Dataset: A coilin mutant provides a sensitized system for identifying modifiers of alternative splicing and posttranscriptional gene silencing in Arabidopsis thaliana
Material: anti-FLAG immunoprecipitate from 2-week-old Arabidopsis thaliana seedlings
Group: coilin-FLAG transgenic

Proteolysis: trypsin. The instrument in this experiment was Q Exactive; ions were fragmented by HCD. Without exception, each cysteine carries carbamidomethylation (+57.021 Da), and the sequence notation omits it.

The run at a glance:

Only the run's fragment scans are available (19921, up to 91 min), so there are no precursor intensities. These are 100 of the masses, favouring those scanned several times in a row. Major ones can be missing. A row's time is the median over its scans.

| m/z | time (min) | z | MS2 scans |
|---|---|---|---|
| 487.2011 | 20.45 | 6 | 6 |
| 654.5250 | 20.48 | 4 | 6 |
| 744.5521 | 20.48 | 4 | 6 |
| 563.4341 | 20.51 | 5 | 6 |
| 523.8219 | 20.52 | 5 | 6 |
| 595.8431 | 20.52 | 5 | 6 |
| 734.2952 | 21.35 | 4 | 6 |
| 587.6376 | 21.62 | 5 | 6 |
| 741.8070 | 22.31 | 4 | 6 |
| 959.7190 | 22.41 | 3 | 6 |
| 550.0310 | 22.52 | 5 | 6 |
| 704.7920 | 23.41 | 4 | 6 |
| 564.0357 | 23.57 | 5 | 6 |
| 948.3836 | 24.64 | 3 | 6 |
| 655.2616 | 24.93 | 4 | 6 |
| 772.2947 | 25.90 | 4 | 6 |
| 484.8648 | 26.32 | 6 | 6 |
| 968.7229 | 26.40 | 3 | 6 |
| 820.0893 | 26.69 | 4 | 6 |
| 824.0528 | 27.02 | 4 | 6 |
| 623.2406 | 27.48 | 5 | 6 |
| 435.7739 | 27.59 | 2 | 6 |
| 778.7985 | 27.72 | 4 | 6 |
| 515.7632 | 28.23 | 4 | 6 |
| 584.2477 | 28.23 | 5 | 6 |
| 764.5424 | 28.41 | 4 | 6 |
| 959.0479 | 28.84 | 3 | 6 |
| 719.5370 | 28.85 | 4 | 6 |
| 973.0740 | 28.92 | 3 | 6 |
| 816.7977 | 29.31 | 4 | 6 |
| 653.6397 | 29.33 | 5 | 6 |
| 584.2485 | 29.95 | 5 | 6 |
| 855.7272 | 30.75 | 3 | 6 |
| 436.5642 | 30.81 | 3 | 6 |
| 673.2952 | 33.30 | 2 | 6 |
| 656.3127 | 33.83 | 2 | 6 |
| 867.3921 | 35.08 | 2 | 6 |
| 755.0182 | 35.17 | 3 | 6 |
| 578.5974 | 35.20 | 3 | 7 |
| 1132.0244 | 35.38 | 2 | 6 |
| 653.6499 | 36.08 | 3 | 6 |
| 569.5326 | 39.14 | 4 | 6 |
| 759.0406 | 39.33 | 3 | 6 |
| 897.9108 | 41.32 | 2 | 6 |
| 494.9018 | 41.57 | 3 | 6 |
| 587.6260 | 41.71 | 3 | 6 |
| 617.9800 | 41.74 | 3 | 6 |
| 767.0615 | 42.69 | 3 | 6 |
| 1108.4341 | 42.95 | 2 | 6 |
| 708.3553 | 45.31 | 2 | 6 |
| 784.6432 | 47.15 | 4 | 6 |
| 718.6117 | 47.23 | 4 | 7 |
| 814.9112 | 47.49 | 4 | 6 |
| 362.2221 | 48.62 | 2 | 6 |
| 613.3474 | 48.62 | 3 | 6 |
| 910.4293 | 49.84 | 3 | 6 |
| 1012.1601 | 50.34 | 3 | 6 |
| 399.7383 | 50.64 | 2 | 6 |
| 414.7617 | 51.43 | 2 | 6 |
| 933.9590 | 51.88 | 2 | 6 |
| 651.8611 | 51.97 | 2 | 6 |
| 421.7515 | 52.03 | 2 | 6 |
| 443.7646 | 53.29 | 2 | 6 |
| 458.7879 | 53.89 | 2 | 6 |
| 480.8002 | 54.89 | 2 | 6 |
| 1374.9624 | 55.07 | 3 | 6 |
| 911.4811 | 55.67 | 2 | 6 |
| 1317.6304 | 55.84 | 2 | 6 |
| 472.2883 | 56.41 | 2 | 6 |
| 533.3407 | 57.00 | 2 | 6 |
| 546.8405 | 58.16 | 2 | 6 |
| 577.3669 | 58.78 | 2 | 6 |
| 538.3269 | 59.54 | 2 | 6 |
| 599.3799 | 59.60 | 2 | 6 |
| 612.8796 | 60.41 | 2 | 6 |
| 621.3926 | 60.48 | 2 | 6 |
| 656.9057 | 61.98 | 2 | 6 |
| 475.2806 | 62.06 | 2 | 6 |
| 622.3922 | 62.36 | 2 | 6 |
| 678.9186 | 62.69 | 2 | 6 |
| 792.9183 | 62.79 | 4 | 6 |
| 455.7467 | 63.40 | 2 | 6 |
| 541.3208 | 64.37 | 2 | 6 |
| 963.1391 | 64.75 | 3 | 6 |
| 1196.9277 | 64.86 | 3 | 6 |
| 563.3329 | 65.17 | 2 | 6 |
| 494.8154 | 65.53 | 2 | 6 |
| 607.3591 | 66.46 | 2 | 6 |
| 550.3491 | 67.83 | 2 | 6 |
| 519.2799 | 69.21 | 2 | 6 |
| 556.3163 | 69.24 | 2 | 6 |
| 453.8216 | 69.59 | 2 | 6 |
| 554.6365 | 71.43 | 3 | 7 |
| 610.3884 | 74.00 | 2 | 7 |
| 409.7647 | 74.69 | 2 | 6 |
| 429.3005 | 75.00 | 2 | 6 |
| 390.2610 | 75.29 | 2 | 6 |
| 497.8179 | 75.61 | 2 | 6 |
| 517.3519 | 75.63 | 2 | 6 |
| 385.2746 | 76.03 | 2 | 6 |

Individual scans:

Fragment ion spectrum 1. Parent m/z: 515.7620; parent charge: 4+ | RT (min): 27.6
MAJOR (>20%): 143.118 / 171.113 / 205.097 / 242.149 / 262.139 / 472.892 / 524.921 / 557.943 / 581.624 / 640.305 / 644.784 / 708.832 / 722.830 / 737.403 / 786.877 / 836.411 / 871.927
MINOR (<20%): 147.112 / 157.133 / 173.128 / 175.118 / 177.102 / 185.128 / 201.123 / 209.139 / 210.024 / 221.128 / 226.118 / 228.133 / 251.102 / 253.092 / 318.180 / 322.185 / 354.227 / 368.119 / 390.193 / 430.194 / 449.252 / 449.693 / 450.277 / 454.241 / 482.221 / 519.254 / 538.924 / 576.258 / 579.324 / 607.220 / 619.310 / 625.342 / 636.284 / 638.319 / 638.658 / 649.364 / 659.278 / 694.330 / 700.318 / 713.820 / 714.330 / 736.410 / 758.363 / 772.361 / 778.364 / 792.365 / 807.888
Identified fragments: y1 +K (147.112), y3 +FR (450.277), y4 +E (579.324), y7(2+) +GRD (454.241), y10(2+) +NEE (640.305), y11(2+) +H (708.832), y11(3+) (472.892), y12(2+) +V (758.363), y13(2+) +G (786.877), y13(3+) (524.921), y14(2+) +V (836.411), y14(3+) (557.943), y15(2+) +A (871.927), y15(3+) (581.624), y16(3+) +L (619.310), y17(3+) +G (638.319), b2 +FG (205.097), b3 +L (318.180), y11-NH3(2+) (700.318), y13-NH3(2+) (778.364), a2 (177.102), internal GL-CO (143.118), internal LA-CO (157.133), internal GL (171.113), internal LA (185.128), internal AVG (228.133), internal GLA (242.149), y17(3+) isotope (638.658)
Best hit: FGLAVGVHNEEGRDEFRK [99%]
Source protein: Nitrilase 1 (NIT1, P32961)

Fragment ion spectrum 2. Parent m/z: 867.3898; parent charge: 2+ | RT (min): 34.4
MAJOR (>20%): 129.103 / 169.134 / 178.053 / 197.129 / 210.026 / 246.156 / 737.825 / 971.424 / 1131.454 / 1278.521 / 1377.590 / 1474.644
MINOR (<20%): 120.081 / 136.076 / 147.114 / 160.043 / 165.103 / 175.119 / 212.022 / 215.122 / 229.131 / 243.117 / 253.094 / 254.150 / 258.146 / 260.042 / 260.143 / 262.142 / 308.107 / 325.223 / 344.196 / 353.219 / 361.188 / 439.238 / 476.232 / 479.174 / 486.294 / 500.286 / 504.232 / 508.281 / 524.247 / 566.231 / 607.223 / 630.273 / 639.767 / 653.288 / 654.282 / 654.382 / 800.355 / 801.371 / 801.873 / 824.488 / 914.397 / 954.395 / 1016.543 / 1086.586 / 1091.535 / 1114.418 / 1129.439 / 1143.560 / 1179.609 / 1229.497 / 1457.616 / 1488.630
Identified fragments: y1 +R (175.119), y2 +A (246.156), y4 +YD (524.247), y5 +E (653.288), y6 +F (800.355), y7 +N (914.397), y8 +G (971.424), y9 +C (1131.454), y9(2+) (566.231), y10 +F (1278.521), y10(2+) (639.767), y11 +V (1377.590), y12 +P (1474.644), y12(2+) (737.825), y13(2+) +K (801.873), b2 +MK (260.143), b12 (1488.630), y2-NH3 (229.131), y8-NH3 (954.395), y9-NH3 (1114.418), y12-NH3 (1457.616), b2-NH3 (243.117), b4-NH3 (439.238), internal PV-CO (169.134), internal PV (197.129), internal FC (308.107), internal KPV (325.223), internal PVF (344.196), internal FCGN (479.174), immonium F (120.081), immonium Y (136.076)
Best hit: MKPVFCGNFEYDAR [99%]
Source protein: Serine/arginine-rich splicing factor RS41 (RS41, P92966) (or a close relative)

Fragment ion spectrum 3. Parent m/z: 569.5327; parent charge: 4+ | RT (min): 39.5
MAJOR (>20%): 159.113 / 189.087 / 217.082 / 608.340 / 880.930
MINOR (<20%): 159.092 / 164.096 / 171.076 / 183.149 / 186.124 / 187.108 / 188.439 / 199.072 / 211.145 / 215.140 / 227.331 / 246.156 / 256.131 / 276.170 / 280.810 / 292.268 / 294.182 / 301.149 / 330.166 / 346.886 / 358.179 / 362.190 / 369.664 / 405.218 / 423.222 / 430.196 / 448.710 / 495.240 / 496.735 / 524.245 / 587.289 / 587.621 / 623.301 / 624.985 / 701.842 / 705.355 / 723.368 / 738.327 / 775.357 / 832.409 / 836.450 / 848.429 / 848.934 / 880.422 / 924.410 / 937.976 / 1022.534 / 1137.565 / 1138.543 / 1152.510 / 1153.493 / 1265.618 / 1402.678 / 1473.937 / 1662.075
Identified fragments: y2 +FK (294.182), y3 +E (423.222), y5 +GK (608.340), y6 +N[+0.9840] (723.368), y6(2+) (362.190), y7 +L (836.450), y8 +W (1022.534), y9 +D (1137.565), y10 +Q (1265.618), y11 +H (1402.678), y11(2+) (701.842), y12(2+) +M[+15.9949] (775.357), y14(2+) +PI (880.422), y14(3+) (587.289), y15(3+) +L (624.985), b2 +SV (187.108), y2-H2O (276.170), y3-H2O (405.218), y6-H2O (705.355), y14-CH4SO(2+) (848.429), b3-H2O (256.131), a2 (159.113), internal LP-CO (183.149), internal GK (186.124), internal SE-CO (189.087), internal SE-H2O (199.072), internal LP (211.145), internal SE (217.082), internal N[+0.9840]GK (301.149), internal SEL (330.166), internal PIM[+15.9949] (358.179), internal N[+0.9840]GKE (430.196), internal PIM[+15.9949]H (495.240), internal PIM[+15.9949]HQ (623.301), internal PIM[+15.9949]HQD (738.327), immonium W (159.092), y14-CH4SO(2+) isotope (848.934), y14(2+) isotope (880.930)
Best hit: SVSELPIM[+15.9949]HQDWLN[+0.9840]GKEFK [98%]

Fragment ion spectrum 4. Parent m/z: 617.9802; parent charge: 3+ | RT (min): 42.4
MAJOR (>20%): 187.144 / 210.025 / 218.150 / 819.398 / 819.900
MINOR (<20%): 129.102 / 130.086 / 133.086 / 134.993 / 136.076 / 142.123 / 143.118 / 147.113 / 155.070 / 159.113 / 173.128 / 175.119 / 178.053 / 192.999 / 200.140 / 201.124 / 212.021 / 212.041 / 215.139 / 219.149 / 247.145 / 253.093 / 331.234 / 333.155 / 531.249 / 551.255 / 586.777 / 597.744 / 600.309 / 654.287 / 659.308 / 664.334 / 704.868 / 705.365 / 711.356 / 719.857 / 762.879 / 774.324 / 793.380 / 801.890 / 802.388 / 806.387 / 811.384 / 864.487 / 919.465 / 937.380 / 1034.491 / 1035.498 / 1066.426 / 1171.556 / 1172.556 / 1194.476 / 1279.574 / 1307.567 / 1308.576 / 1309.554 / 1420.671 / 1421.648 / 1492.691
Identified fragments: y1 +K (147.113), y2 +A (218.150), y3 +I (331.234), y7 (864.487), y11(2+) (704.868), y13(2+) +ND (819.398), b2 +TL (215.139), y1-H2O (129.102), y1-NH3 (130.086), y2-H2O (200.140), y2-NH3 (201.124), a2 (187.144), immonium Y (136.076), y11(2+) isotope (705.365), y13(2+) isotope (819.900)
Best hit: TLNDMRQEYEQLIAK [90%]
Source protein: Keratin, type I cytoskeletal 9 (KRT9, P35527, Homo sapiens) (or a close relative), a common contaminant

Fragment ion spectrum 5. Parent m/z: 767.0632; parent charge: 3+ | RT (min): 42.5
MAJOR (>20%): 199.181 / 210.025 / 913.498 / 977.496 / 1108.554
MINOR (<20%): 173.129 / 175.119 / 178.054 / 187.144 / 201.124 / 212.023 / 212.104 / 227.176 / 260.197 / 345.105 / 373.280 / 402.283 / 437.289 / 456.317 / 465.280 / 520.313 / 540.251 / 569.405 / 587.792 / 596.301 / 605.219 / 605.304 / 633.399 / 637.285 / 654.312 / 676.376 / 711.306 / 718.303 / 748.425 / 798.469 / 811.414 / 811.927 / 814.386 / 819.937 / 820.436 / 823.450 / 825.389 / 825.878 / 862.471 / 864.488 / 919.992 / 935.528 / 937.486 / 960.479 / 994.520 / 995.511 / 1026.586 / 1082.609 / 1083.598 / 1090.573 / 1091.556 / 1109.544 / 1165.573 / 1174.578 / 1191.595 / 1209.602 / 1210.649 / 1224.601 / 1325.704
Identified fragments: y2 +IK (260.197), y3 +L (373.280), y3(2+) (187.144), y4 +M[+15.9949] (520.313), y5 +I (633.399), y6 +D (748.425), y7 +N (862.471), y8 +D (977.496), y9 +L (1090.573), b2 +II (227.176), b4 +TH (465.280), b6 +PN (676.376), b7 +F (823.450), b8 +N (937.486), b9 +G (994.520), b10 +N (1108.554), b11 +T (1209.602), b11(2+) (605.304), y4-CH4SO (456.317), y5-CH4SO (569.405), y7-CH4SO (798.469), y8-CH4SO (913.498), y8-NH3 (960.479), y9-CH4SO (1026.586), b11-H2O (1191.595), b11-H2O(2+) (596.301), b15-NH3(2+) (825.389), a2 (199.181), a4 (437.289), internal PN (212.104), internal DND (345.105)
Best hit: IITHPNFNGNTLDNDIM[+15.9949]LIK [99%]
Source protein: Trypsin (P00761, Sus scrofa), a common contaminant

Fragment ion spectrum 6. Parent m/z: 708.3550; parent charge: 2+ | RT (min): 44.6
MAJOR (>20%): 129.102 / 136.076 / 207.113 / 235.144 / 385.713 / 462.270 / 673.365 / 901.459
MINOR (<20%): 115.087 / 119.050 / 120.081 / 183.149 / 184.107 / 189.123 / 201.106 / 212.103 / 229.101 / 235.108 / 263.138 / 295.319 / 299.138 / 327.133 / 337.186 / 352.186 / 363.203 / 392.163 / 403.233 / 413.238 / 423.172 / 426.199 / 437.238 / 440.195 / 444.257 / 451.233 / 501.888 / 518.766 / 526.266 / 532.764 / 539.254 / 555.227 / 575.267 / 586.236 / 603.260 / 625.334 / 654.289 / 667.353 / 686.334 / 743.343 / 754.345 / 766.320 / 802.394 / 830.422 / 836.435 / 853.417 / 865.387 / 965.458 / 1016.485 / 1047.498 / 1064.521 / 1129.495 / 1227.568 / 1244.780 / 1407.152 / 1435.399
Identified fragments: y2 +VA (189.123), y3 +Y (352.186), y6 +PMY (743.343), b2 +SF (235.108), b3 +K (363.203), b4 +V (462.270), b6 +PN (673.365), b6(2+) (337.186), b7(2+) +P (385.713), b8 +M (901.459), b8(2+) (451.233), b9 +Y (1064.521), b9(2+) (532.764), b4-H2O (444.257), b9-NH3 (1047.498), a2 (207.113), internal PN-CO (184.107), internal PM-CO (201.106), internal PN (212.103), internal PM (229.101), internal YV-CO (235.144), internal YV (263.138), internal YY-CO (299.138), internal YY (327.133), internal PMY (392.163), internal YYV (426.199), internal PNPM (440.195), internal PMYY (555.227), internal PNPMY (603.260), internal PNPMYY (766.320), immonium F (120.081), immonium Y (136.076)
Best hit: SFKVPNPMYYVA [99%]
Source protein: a variant or close relative of hypothetical protein (AT9943_LOCUS17021, A0A7G2F1H0)

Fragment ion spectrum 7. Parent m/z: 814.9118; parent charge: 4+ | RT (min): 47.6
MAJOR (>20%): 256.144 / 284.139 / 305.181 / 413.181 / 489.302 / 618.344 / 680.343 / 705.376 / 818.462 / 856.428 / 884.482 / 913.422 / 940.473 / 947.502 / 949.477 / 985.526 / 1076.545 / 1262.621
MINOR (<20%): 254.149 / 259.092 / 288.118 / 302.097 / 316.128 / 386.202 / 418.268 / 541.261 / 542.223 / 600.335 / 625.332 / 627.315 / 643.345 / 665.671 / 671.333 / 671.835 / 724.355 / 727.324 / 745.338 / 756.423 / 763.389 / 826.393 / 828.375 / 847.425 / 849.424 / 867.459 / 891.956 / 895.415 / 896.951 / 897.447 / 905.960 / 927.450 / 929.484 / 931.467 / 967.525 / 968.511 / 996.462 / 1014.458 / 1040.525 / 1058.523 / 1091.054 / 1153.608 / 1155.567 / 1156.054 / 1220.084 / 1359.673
Identified fragments: y3 +SAK (305.181), y4 +L (418.268), y5 +A (489.302), y6 +E (618.344), y7 +S (705.376), y8 +L (818.462), y9 +E (947.502), y10 +E (1076.545), y11 +W (1262.621), y12 +P (1359.673), y12(2+) (680.343), b4 (386.202), b6 +KE (643.345), b7 +L (756.423), b8 +Q (884.482), b9 +T (985.526), b14(2+) (763.389), b16(2+) +GE (856.428), b17(2+) +V (905.960), b18(2+) +S (949.477), b19(3+) +P (665.671), b21(2+) +WE (1155.567), b22(2+) +E (1220.084), y6-H2O (600.335), y9-H2O (929.484), y12-H2O(2+) (671.333), y12-NH3(2+) (671.835), b3-H2O (254.149), b6-H2O (625.332), b8-NH3 (867.459), b9-H2O (967.525), b9-NH3 (968.511), b16-H2O(2+) (847.425), b17-H2O(2+) (896.951), b17-NH3(2+) (897.447), b18-H2O(2+) (940.473), internal PW-CO (256.144), internal EE (259.092), internal PW (284.139), internal SEA (288.118), internal EN[+0.9840]G (302.097), internal WE (316.128), internal PWE (413.181), internal PAKEN[+0.9840] (541.261), internal PWEE (542.223)
Best hit: LSANKELQTPAKEN[+0.9840]GEVSPWEELSEALSAK [95%]
Source protein: Coilin (COIL, Q8RWK8)

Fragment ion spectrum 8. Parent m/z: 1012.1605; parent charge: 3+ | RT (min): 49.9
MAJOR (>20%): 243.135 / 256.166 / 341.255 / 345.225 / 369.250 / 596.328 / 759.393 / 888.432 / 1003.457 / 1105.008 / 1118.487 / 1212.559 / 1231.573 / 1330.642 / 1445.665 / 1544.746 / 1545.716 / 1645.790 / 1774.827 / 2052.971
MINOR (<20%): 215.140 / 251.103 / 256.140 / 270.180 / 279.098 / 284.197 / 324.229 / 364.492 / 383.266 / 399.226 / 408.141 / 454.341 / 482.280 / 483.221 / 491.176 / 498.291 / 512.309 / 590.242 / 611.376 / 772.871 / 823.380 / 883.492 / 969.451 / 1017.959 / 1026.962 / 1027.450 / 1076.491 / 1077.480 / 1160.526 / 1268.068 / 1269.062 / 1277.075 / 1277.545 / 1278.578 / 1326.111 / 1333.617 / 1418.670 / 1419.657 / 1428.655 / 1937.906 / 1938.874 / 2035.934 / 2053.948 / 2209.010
Identified fragments: y3 +GLR (345.225), y4 +H (482.280), y5 +N (596.328), y6 +Y (759.393), y7 +E (888.432), y8 +D (1003.457), y9 +D (1118.487), y10 +L (1231.573), y11 +V (1330.642), y12 +D (1445.665), y13 +V (1544.746), y13(2+) (772.871), y14 +T (1645.790), y15 +E (1774.827), y16 +Y (1937.906), y16(2+) (969.451), y17(2+) +D (1026.962), y18(2+) +V (1076.491), y19 +G (2209.010), y19(2+) (1105.008), y21(2+) +SQ (1212.559), y22(2+) +E (1277.075), y23(2+) +L (1333.617), y25(2+) +GI (1418.670), b3 +VVG (256.166), b4 +I (369.250), b6 +LE (611.376), b9 +SQG (883.492), y12-NH3 (1428.655), y17-H2O(2+) (1017.959), y20-NH3(2+) (1160.526), y22-H2O(2+) (1268.068), a4 (341.255), internal LE-CO (215.140), internal LE (243.135), internal DY-CO (251.103), internal VGI (270.180), internal DY (279.098), internal GIL (284.197), internal VGIL (383.266), internal DYE (408.141)
Best hit: VVGILESQGVDYETVDVLDDEYNHGLR [99%]
Source protein: Bifunctional monothiol glutaredoxin-S16, chloroplastic (GRXS16, Q8H7F6)

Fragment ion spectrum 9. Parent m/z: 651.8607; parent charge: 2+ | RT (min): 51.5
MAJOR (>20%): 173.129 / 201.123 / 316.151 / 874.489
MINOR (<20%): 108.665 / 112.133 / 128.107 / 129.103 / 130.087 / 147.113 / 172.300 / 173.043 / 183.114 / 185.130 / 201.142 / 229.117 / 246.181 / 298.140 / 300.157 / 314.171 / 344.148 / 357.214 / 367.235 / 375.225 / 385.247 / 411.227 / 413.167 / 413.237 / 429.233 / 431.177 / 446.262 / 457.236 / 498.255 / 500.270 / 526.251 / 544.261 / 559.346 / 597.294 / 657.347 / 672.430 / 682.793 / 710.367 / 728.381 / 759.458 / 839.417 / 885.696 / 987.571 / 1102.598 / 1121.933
Identified fragments: y1 +K (147.113), y2 +V (246.181), y3 +E (375.225), y4 +A (446.262), y5 +I (559.346), y6 +I (672.430), y7 +S (759.458), y8 +D (874.489), y9 +L (987.571), y10 +D (1102.598), b2 +SL (201.123), b3 +D (316.151), b4 +L (429.233), b5 +D (544.261), y1-H2O (129.103), y1-NH3 (130.087), y3-H2O (357.214), b2-H2O (183.114), b3-H2O (298.140), b4-H2O (411.227), b5-H2O (526.251), a2 (173.129), internal IA (185.130), internal LD (229.117), internal AEV (300.157), internal IAE (314.171), internal DLD (344.148), internal SIIA (385.247), internal IAEV (413.237), internal DLDS (431.177)
Best hit: SLDLDSIIAEVK [99%]
Source protein: Keratin, type II cytoskeletal 1 (KRT1, P04264, Homo sapiens) (or a close relative), a common contaminant

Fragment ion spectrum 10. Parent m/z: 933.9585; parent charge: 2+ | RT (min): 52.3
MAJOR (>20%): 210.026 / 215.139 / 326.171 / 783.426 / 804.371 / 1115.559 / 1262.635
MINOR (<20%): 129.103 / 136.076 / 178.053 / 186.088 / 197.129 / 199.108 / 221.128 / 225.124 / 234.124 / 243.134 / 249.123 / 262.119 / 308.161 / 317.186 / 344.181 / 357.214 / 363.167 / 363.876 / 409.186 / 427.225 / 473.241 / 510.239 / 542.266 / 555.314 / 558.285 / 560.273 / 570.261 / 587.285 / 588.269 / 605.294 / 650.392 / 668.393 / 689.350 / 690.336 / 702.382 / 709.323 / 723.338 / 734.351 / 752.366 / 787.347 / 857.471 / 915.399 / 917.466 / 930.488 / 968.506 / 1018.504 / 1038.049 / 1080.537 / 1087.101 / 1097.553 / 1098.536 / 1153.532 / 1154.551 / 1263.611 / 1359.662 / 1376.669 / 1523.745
Identified fragments: y6 (689.350), y7 +D (804.371), y8 +I (917.466), y9 +T (1018.504), y10 +P (1115.559), y10(2+) (558.285), y11 +F (1262.635), y12 +N (1376.669), y13 +F (1523.745), b2 +EI (243.134), b3 +T (344.181), b5 +FN (605.294), b6 +F (752.366), y7-NH3 (787.347), y10-H2O (1097.553), y10-NH3 (1098.536), y12-NH3 (1359.662), b2-H2O (225.124), b3-H2O (326.171), b4-H2O (473.241), b5-H2O (587.285), b5-NH3 (588.269), b6-H2O (734.351), a2 (215.139), internal GQ (186.088), internal PT (199.108), internal TF-CO (221.128), internal FN-CO (234.124), internal TF (249.123), internal FN (262.119), internal IDK (357.214), internal TFN (363.167), internal FNF (409.186), internal TFNF (510.239), internal PTIDK (555.314)
Best hit: EITFNFPTIDKLDGQE [99%]
Source protein: Ribulose bisphosphate carboxylase large chain (rbcL, O03042)

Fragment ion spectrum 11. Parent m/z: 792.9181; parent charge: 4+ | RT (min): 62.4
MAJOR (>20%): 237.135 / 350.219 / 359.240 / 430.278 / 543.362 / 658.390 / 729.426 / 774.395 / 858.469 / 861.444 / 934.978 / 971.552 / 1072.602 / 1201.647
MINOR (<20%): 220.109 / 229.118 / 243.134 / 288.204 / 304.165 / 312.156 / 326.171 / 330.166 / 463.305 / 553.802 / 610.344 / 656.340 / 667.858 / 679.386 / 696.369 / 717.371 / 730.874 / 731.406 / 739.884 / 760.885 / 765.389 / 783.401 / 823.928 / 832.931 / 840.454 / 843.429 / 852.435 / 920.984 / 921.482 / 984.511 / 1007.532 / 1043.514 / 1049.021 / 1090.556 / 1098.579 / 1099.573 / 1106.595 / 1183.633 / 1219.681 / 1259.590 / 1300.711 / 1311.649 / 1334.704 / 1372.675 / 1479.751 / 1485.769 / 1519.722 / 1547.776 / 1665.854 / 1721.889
Identified fragments: y2 +LR (288.204), y3 +A (359.240), y4 +A (430.278), y5 +L (543.362), y6 +D (658.390), y7 +A (729.426), y8 +E (858.469), y9 +L (971.552), y10 +T (1072.602), y11 +E (1201.647), y12 +V (1300.711), b2 +VH (237.135), b3 +I (350.219), b4 +L (463.305), b9 (1007.532), b10 +V (1106.595), b10(2+) (553.802), b11 +L (1219.681), b11(2+) (610.344), b12 +D (1334.704), b12(2+) (667.858), b13(2+) +G (696.369), b14(2+) +S (739.884), b15(2+) +S (783.401), b16(2+) +V (832.931), b17 +G (1721.889), b17(2+) (861.444), b18(2+) +F (934.978), b19(2+) +V (984.511), y8-H2O (840.454), y11-H2O (1183.633), b14-H2O(2+) (730.874), b15-H2O (1547.776), b15-H2O(2+) (774.395), b16-H2O(2+) (823.928), b17-H2O(2+) (852.435), b21-H2O(2+) (1090.556), internal LD (229.118), internal LE (243.134), internal VGF (304.165), internal LTD-H2O (312.156), internal LTD (330.166)
Best hit: VHILTDGRDVLDGSSVGFVETLEADLAALR [99%]
Source protein: Probable 2,3-bisphosphoglycerate-independent phosphoglycerate mutase 2 (PGM2, Q9M9K1)

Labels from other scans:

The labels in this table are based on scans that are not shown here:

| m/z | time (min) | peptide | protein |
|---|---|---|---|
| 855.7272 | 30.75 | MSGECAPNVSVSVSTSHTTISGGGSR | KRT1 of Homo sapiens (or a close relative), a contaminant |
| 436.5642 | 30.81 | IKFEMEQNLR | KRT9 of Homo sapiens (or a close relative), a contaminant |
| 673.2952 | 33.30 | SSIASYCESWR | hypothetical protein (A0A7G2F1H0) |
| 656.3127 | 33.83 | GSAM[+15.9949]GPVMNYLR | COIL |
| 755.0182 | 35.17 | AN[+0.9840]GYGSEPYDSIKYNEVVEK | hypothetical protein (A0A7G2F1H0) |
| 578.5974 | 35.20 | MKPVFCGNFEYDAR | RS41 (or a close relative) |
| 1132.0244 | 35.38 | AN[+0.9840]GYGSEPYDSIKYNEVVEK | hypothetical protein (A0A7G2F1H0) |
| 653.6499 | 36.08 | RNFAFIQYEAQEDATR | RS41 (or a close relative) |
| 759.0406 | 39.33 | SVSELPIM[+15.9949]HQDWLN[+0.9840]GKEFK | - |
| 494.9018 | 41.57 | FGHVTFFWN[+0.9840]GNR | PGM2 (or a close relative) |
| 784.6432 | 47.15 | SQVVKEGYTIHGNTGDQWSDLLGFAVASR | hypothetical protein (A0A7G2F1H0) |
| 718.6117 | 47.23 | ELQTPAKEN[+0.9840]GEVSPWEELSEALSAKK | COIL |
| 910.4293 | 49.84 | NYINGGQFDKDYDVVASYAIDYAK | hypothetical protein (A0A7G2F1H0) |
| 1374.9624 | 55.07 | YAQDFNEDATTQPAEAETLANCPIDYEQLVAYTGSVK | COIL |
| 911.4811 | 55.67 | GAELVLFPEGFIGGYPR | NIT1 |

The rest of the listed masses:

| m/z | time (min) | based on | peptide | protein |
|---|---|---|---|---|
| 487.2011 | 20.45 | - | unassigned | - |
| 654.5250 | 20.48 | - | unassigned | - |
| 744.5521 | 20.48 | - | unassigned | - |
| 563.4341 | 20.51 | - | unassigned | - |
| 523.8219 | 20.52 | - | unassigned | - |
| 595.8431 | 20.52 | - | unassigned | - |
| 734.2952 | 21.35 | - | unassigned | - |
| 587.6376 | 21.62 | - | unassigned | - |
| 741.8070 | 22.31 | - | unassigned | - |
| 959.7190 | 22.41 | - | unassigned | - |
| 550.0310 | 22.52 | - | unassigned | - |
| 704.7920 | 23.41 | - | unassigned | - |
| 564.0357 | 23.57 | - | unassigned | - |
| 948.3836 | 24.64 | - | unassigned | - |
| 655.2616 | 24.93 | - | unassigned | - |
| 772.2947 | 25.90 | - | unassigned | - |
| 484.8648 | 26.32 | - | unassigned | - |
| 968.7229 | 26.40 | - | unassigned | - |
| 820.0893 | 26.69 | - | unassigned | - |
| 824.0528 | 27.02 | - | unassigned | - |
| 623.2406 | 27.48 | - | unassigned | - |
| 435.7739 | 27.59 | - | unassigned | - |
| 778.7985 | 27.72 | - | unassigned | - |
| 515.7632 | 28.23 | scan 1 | FGLAVGVHNEEGRDEFRK | NIT1 |
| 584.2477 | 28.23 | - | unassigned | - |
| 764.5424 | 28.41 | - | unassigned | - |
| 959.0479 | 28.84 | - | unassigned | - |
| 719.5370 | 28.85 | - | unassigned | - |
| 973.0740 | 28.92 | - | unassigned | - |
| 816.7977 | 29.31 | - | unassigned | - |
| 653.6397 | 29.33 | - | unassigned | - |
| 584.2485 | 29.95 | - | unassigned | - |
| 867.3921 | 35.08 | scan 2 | MKPVFCGNFEYDAR | RS41 (or a close relative) |
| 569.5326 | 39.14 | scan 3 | SVSELPIM[+15.9949]HQDWLN[+0.9840]GKEFK | - |
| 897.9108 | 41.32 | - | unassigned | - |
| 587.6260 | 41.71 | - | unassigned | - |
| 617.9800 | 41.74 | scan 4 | TLNDMRQEYEQLIAK | KRT9 of Homo sapiens (or a close relative), a contaminant |
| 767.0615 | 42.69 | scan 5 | IITHPNFNGNTLDNDIM[+15.9949]LIK | Trypsin (P00761) of Sus scrofa, a contaminant |
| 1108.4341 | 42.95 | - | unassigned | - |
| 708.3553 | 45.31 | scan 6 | SFKVPNPMYYVA | a variant or close relative of hypothetical protein (A0A7G2F1H0) |
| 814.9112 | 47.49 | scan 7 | LSANKELQTPAKEN[+0.9840]GEVSPWEELSEALSAK | COIL |
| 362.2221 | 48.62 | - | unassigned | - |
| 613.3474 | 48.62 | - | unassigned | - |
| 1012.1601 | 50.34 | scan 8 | VVGILESQGVDYETVDVLDDEYNHGLR | GRXS16 |
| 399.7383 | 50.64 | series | likely an ethoxylated polymer, in a series 44.026 Da apart in neutral mass | - |
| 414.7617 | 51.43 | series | likely an ethoxylated polymer, in a series 44.026 Da apart in neutral mass | - |
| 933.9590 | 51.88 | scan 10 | EITFNFPTIDKLDGQE | rbcL |
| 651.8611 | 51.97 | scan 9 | SLDLDSIIAEVK | KRT1 of Homo sapiens (or a close relative), a contaminant |
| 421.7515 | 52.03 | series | likely an ethoxylated polymer, in a series 44.026 Da apart in neutral mass | - |
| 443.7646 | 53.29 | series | likely an ethoxylated polymer, in a series 44.026 Da apart in neutral mass | - |
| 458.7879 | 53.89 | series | likely an ethoxylated polymer, in a series 44.026 Da apart in neutral mass | - |
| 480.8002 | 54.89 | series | likely an ethoxylated polymer, in a series 44.026 Da apart in neutral mass | - |
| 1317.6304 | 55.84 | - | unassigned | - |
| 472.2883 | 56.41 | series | likely an ethoxylated polymer, in a series 44.026 Da apart in neutral mass | - |
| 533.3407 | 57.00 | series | likely an ethoxylated polymer, in a series 44.026 Da apart in neutral mass | - |
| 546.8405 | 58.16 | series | likely an ethoxylated polymer, in a series 44.026 Da apart in neutral mass | - |
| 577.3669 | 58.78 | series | likely an ethoxylated polymer, in a series 44.026 Da apart in neutral mass | - |
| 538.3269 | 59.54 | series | likely an ethoxylated polymer, in a series 44.026 Da apart in neutral mass | - |
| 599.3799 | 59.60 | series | likely an ethoxylated polymer, in a series 44.026 Da apart in neutral mass | - |
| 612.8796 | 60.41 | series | likely an ethoxylated polymer, in a series 44.026 Da apart in neutral mass | - |
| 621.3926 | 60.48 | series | likely an ethoxylated polymer, in a series 44.026 Da apart in neutral mass | - |
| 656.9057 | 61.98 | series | likely an ethoxylated polymer, in a series 44.026 Da apart in neutral mass | - |
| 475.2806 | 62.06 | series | likely an ethoxylated polymer, in a series 44.026 Da apart in neutral mass | - |
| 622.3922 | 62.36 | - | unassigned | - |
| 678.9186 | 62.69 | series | likely an ethoxylated polymer, in a series 44.026 Da apart in neutral mass | - |
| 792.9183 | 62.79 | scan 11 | VHILTDGRDVLDGSSVGFVETLEADLAALR | PGM2 |
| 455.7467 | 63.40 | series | likely an ethoxylated polymer, in a series 44.026 Da apart in neutral mass | - |
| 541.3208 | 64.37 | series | likely an ethoxylated polymer, in a series 44.026 Da apart in neutral mass | - |
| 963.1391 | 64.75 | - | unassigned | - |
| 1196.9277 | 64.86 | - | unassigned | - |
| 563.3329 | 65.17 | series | likely an ethoxylated polymer, in a series 44.026 Da apart in neutral mass | - |
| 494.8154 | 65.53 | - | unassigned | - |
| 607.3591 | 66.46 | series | likely an ethoxylated polymer, in a series 44.026 Da apart in neutral mass | - |
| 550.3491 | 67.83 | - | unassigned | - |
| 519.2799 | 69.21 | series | likely an ethoxylated polymer, in a series 44.026 Da apart in neutral mass | - |
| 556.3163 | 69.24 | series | likely an ethoxylated polymer, in a series 44.026 Da apart in neutral mass | - |
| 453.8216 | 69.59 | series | likely an ethoxylated polymer, in a series 44.026 Da apart in neutral mass | - |
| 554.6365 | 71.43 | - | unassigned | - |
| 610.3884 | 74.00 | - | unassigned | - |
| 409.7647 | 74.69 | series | likely an ethoxylated polymer, in a series 44.026 Da apart in neutral mass | - |
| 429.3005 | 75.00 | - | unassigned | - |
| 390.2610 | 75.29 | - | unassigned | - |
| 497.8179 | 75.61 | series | likely an ethoxylated polymer, in a series 44.026 Da apart in neutral mass | - |
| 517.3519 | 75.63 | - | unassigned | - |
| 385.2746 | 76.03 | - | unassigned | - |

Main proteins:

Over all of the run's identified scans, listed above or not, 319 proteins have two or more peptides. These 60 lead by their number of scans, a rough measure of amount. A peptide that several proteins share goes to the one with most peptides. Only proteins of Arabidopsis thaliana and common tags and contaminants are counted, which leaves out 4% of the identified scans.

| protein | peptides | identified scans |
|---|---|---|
| Coilin (COIL, Q8RWK8) | 61 | 420 |
| hypothetical protein (AT9943_LOCUS17021, A0A7G2F1H0) | 58 | 393 |
| Serine/arginine-rich splicing factor RS41 (RS41, P92966) | 18 | 236 |
| Probable 2,3-bisphosphoglycerate-independent phosphoglycerate mutase 2 (PGM2, Q9M9K1) | 46 | 230 |
| Keratin, type II cytoskeletal 1 (KRT1, P04264, Homo sapiens), a common contaminant | 38 | 201 |
| Nitrilase 1 (NIT1, P32961) | 32 | 199 |
| Keratin, type I cytoskeletal 9 (KRT9, P35527, Homo sapiens), a common contaminant | 38 | 169 |
| Ribulose bisphosphate carboxylase large chain (rbcL, O03042) | 32 | 138 |
| Phosphoserine aminotransferase 1, chloroplastic (PSAT1, Q96255) | 34 | 122 |
| Delta-1-pyrroline-5-carboxylate synthase A (P5CSA, P54887) | 35 | 99 |
| Keratin, type I cytoskeletal 10 (KRT10, P13645, Homo sapiens), a common contaminant | 25 | 90 |
| Trypsin (P00761, Sus scrofa), a common contaminant | 15 | 86 |
| Soluble inorganic pyrophosphatase 6, chloroplastic (PPA6, Q9LXC9) | 19 | 71 |
| Bifunctional monothiol glutaredoxin-S16, chloroplastic (GRXS16, Q8H7F6) | 15 | 64 |
| Keratin, type I cytoskeletal 16 (KRT16, P08779, Homo sapiens), a common contaminant | 25 | 63 |
| Myrosinase 1 (TGG1, P37702) | 23 | 60 |
| Ribulose bisphosphate carboxylase small subunit 2B, chloroplastic (RBCS-2B, P10797) (or a close relative) | 17 | 57 |
| Fructose-bisphosphate aldolase 8, cytosolic (FBA8, Q9LF98) | 21 | 54 |
| Alcohol dehydrogenase class-3 (ADH2, Q96533) | 19 | 52 |
| Elongation factor Tu, chloroplastic (TUFA, P17745) | 17 | 49 |
| Glyceraldehyde-3-phosphate dehydrogenase GAPC2, cytosolic (GAPC2, Q9FX54) | 18 | 47 |
| Chaperonin 60 subunit beta 1, chloroplastic (CPN60B1, P21240) | 20 | 40 |
| S5 DRBM domain-containing protein (At1g64880, A0A178WD24) | 18 | 40 |
| Acetylglutamate kinase, chloroplastic (NAGK, Q9SCL7) | 13 | 40 |
| Chaperonin 60 subunit alpha 1, chloroplastic (CPN60A1, P21238) | 20 | 38 |
| Phosphoserine aminotransferase 2, chloroplastic (PSAT2, Q9SHP0) | 13 | 37 |
| Clathrin interactor EPSIN 1 (EPSIN1, Q8VY07) | 17 | 35 |
| F18O14.25 (Q9LN45) | 15 | 35 |
| Keratin, type II cytoskeletal 6A (KRT6A, P02538, Homo sapiens), a common contaminant | 14 | 35 |
| Albumin (ALB, P02768, Homo sapiens), a common contaminant | 18 | 33 |
| ATP synthase subunit alpha, chloroplastic (atpA, P56757) | 15 | 32 |
| Catalase-2 (CAT2, P25819) | 17 | 31 |
| Probable xyloglucan endotransglucosylase/hydrolase protein 7 (XTH7, Q8LER3) | 15 | 31 |
| Ribulose bisphosphate carboxylase/oxygenase activase, chloroplastic (RCA, P10896) | 14 | 31 |
| Glutamine synthetase, chloroplastic/mitochondrial (GLN2, Q43127) | 14 | 30 |
| Ribulose bisphosphate carboxylase small subunit 1A, chloroplastic (RBCS-1A, P10795) | 9 | 29 |
| Beta carbonic anhydrase 1, chloroplastic (BCA1, P27140) | 11 | 27 |
| Heat shock 70 kDa protein 1 (HSP70-1, P22953) | 15 | 25 |
| Keratin, type II cytoskeletal 2 epidermal (KRT2, P35908, Homo sapiens), a common contaminant | 12 | 23 |
| Photosystem I reaction center subunit N, chloroplastic (PSAN, P49107) | 9 | 23 |
| Large ribosomal subunit protein uL4y (RPL4D, P49691) | 13 | 22 |
| Glyceraldehyde-3-phosphate dehydrogenase GAPB, chloroplastic (GAPB, P25857) | 13 | 21 |
| Transketolase-1, chloroplastic (TKL-1, Q8RWV0) | 12 | 20 |
| Large ribosomal subunit protein uL3z (ARP1, P17094) | 8 | 19 |
| Elongation factor 1-alpha 1 (A1, P0DH99) | 11 | 18 |
| Ferredoxin--NADP reductase, leaf isozyme 2, chloroplastic (LFNR2, Q8W493) | 10 | 18 |
| Keratin, type I cytoskeletal 14 (KRT14, P02533, Homo sapiens), a common contaminant | 13 | 17 |
| Oxygen-evolving enhancer protein 3-1, chloroplastic (PSBQ1, Q9XFT3) | 11 | 17 |
| Large ribosomal subunit protein eL20y (RPL18AB, P51418) | 8 | 17 |
| UDP-glucose 4-epimerase 2 (UGE2, Q9T0A7) | 10 | 16 |
| Putative clathrin assembly protein At5g35200 (At5g35200, Q9LHS0) | 9 | 16 |
| Chlorophyll a-b binding protein 2, chloroplastic (LHCB1.1, P0CJ48) (or a close relative) | 9 | 16 |
| Large ribosomal subunit protein uL6z/uL6y (RPL9B, P49209) | 8 | 16 |
| Large ribosomal subunit protein uL6c (RPL6, O23049) | 8 | 16 |
| Large ribosomal subunit protein eL38z/eL38y (RPL38A, O22860) | 6 | 16 |
| Isoleucine--tRNA ligase, cytoplasmic (At4g10320, F4JLM5) | 12 | 15 |
| Phosphoglycerate kinase 1, chloroplastic (PGK1, Q9LD57) | 11 | 15 |
| Alpha-amylase 3, chloroplastic (AMY3, Q94A41) | 11 | 15 |
| Probable elongation factor 1-gamma 2 (At1g57720, Q9FVT2) | 8 | 15 |
| Tubulin beta-3 chain (TUBB3, Q9ASR0) | 10 | 14 |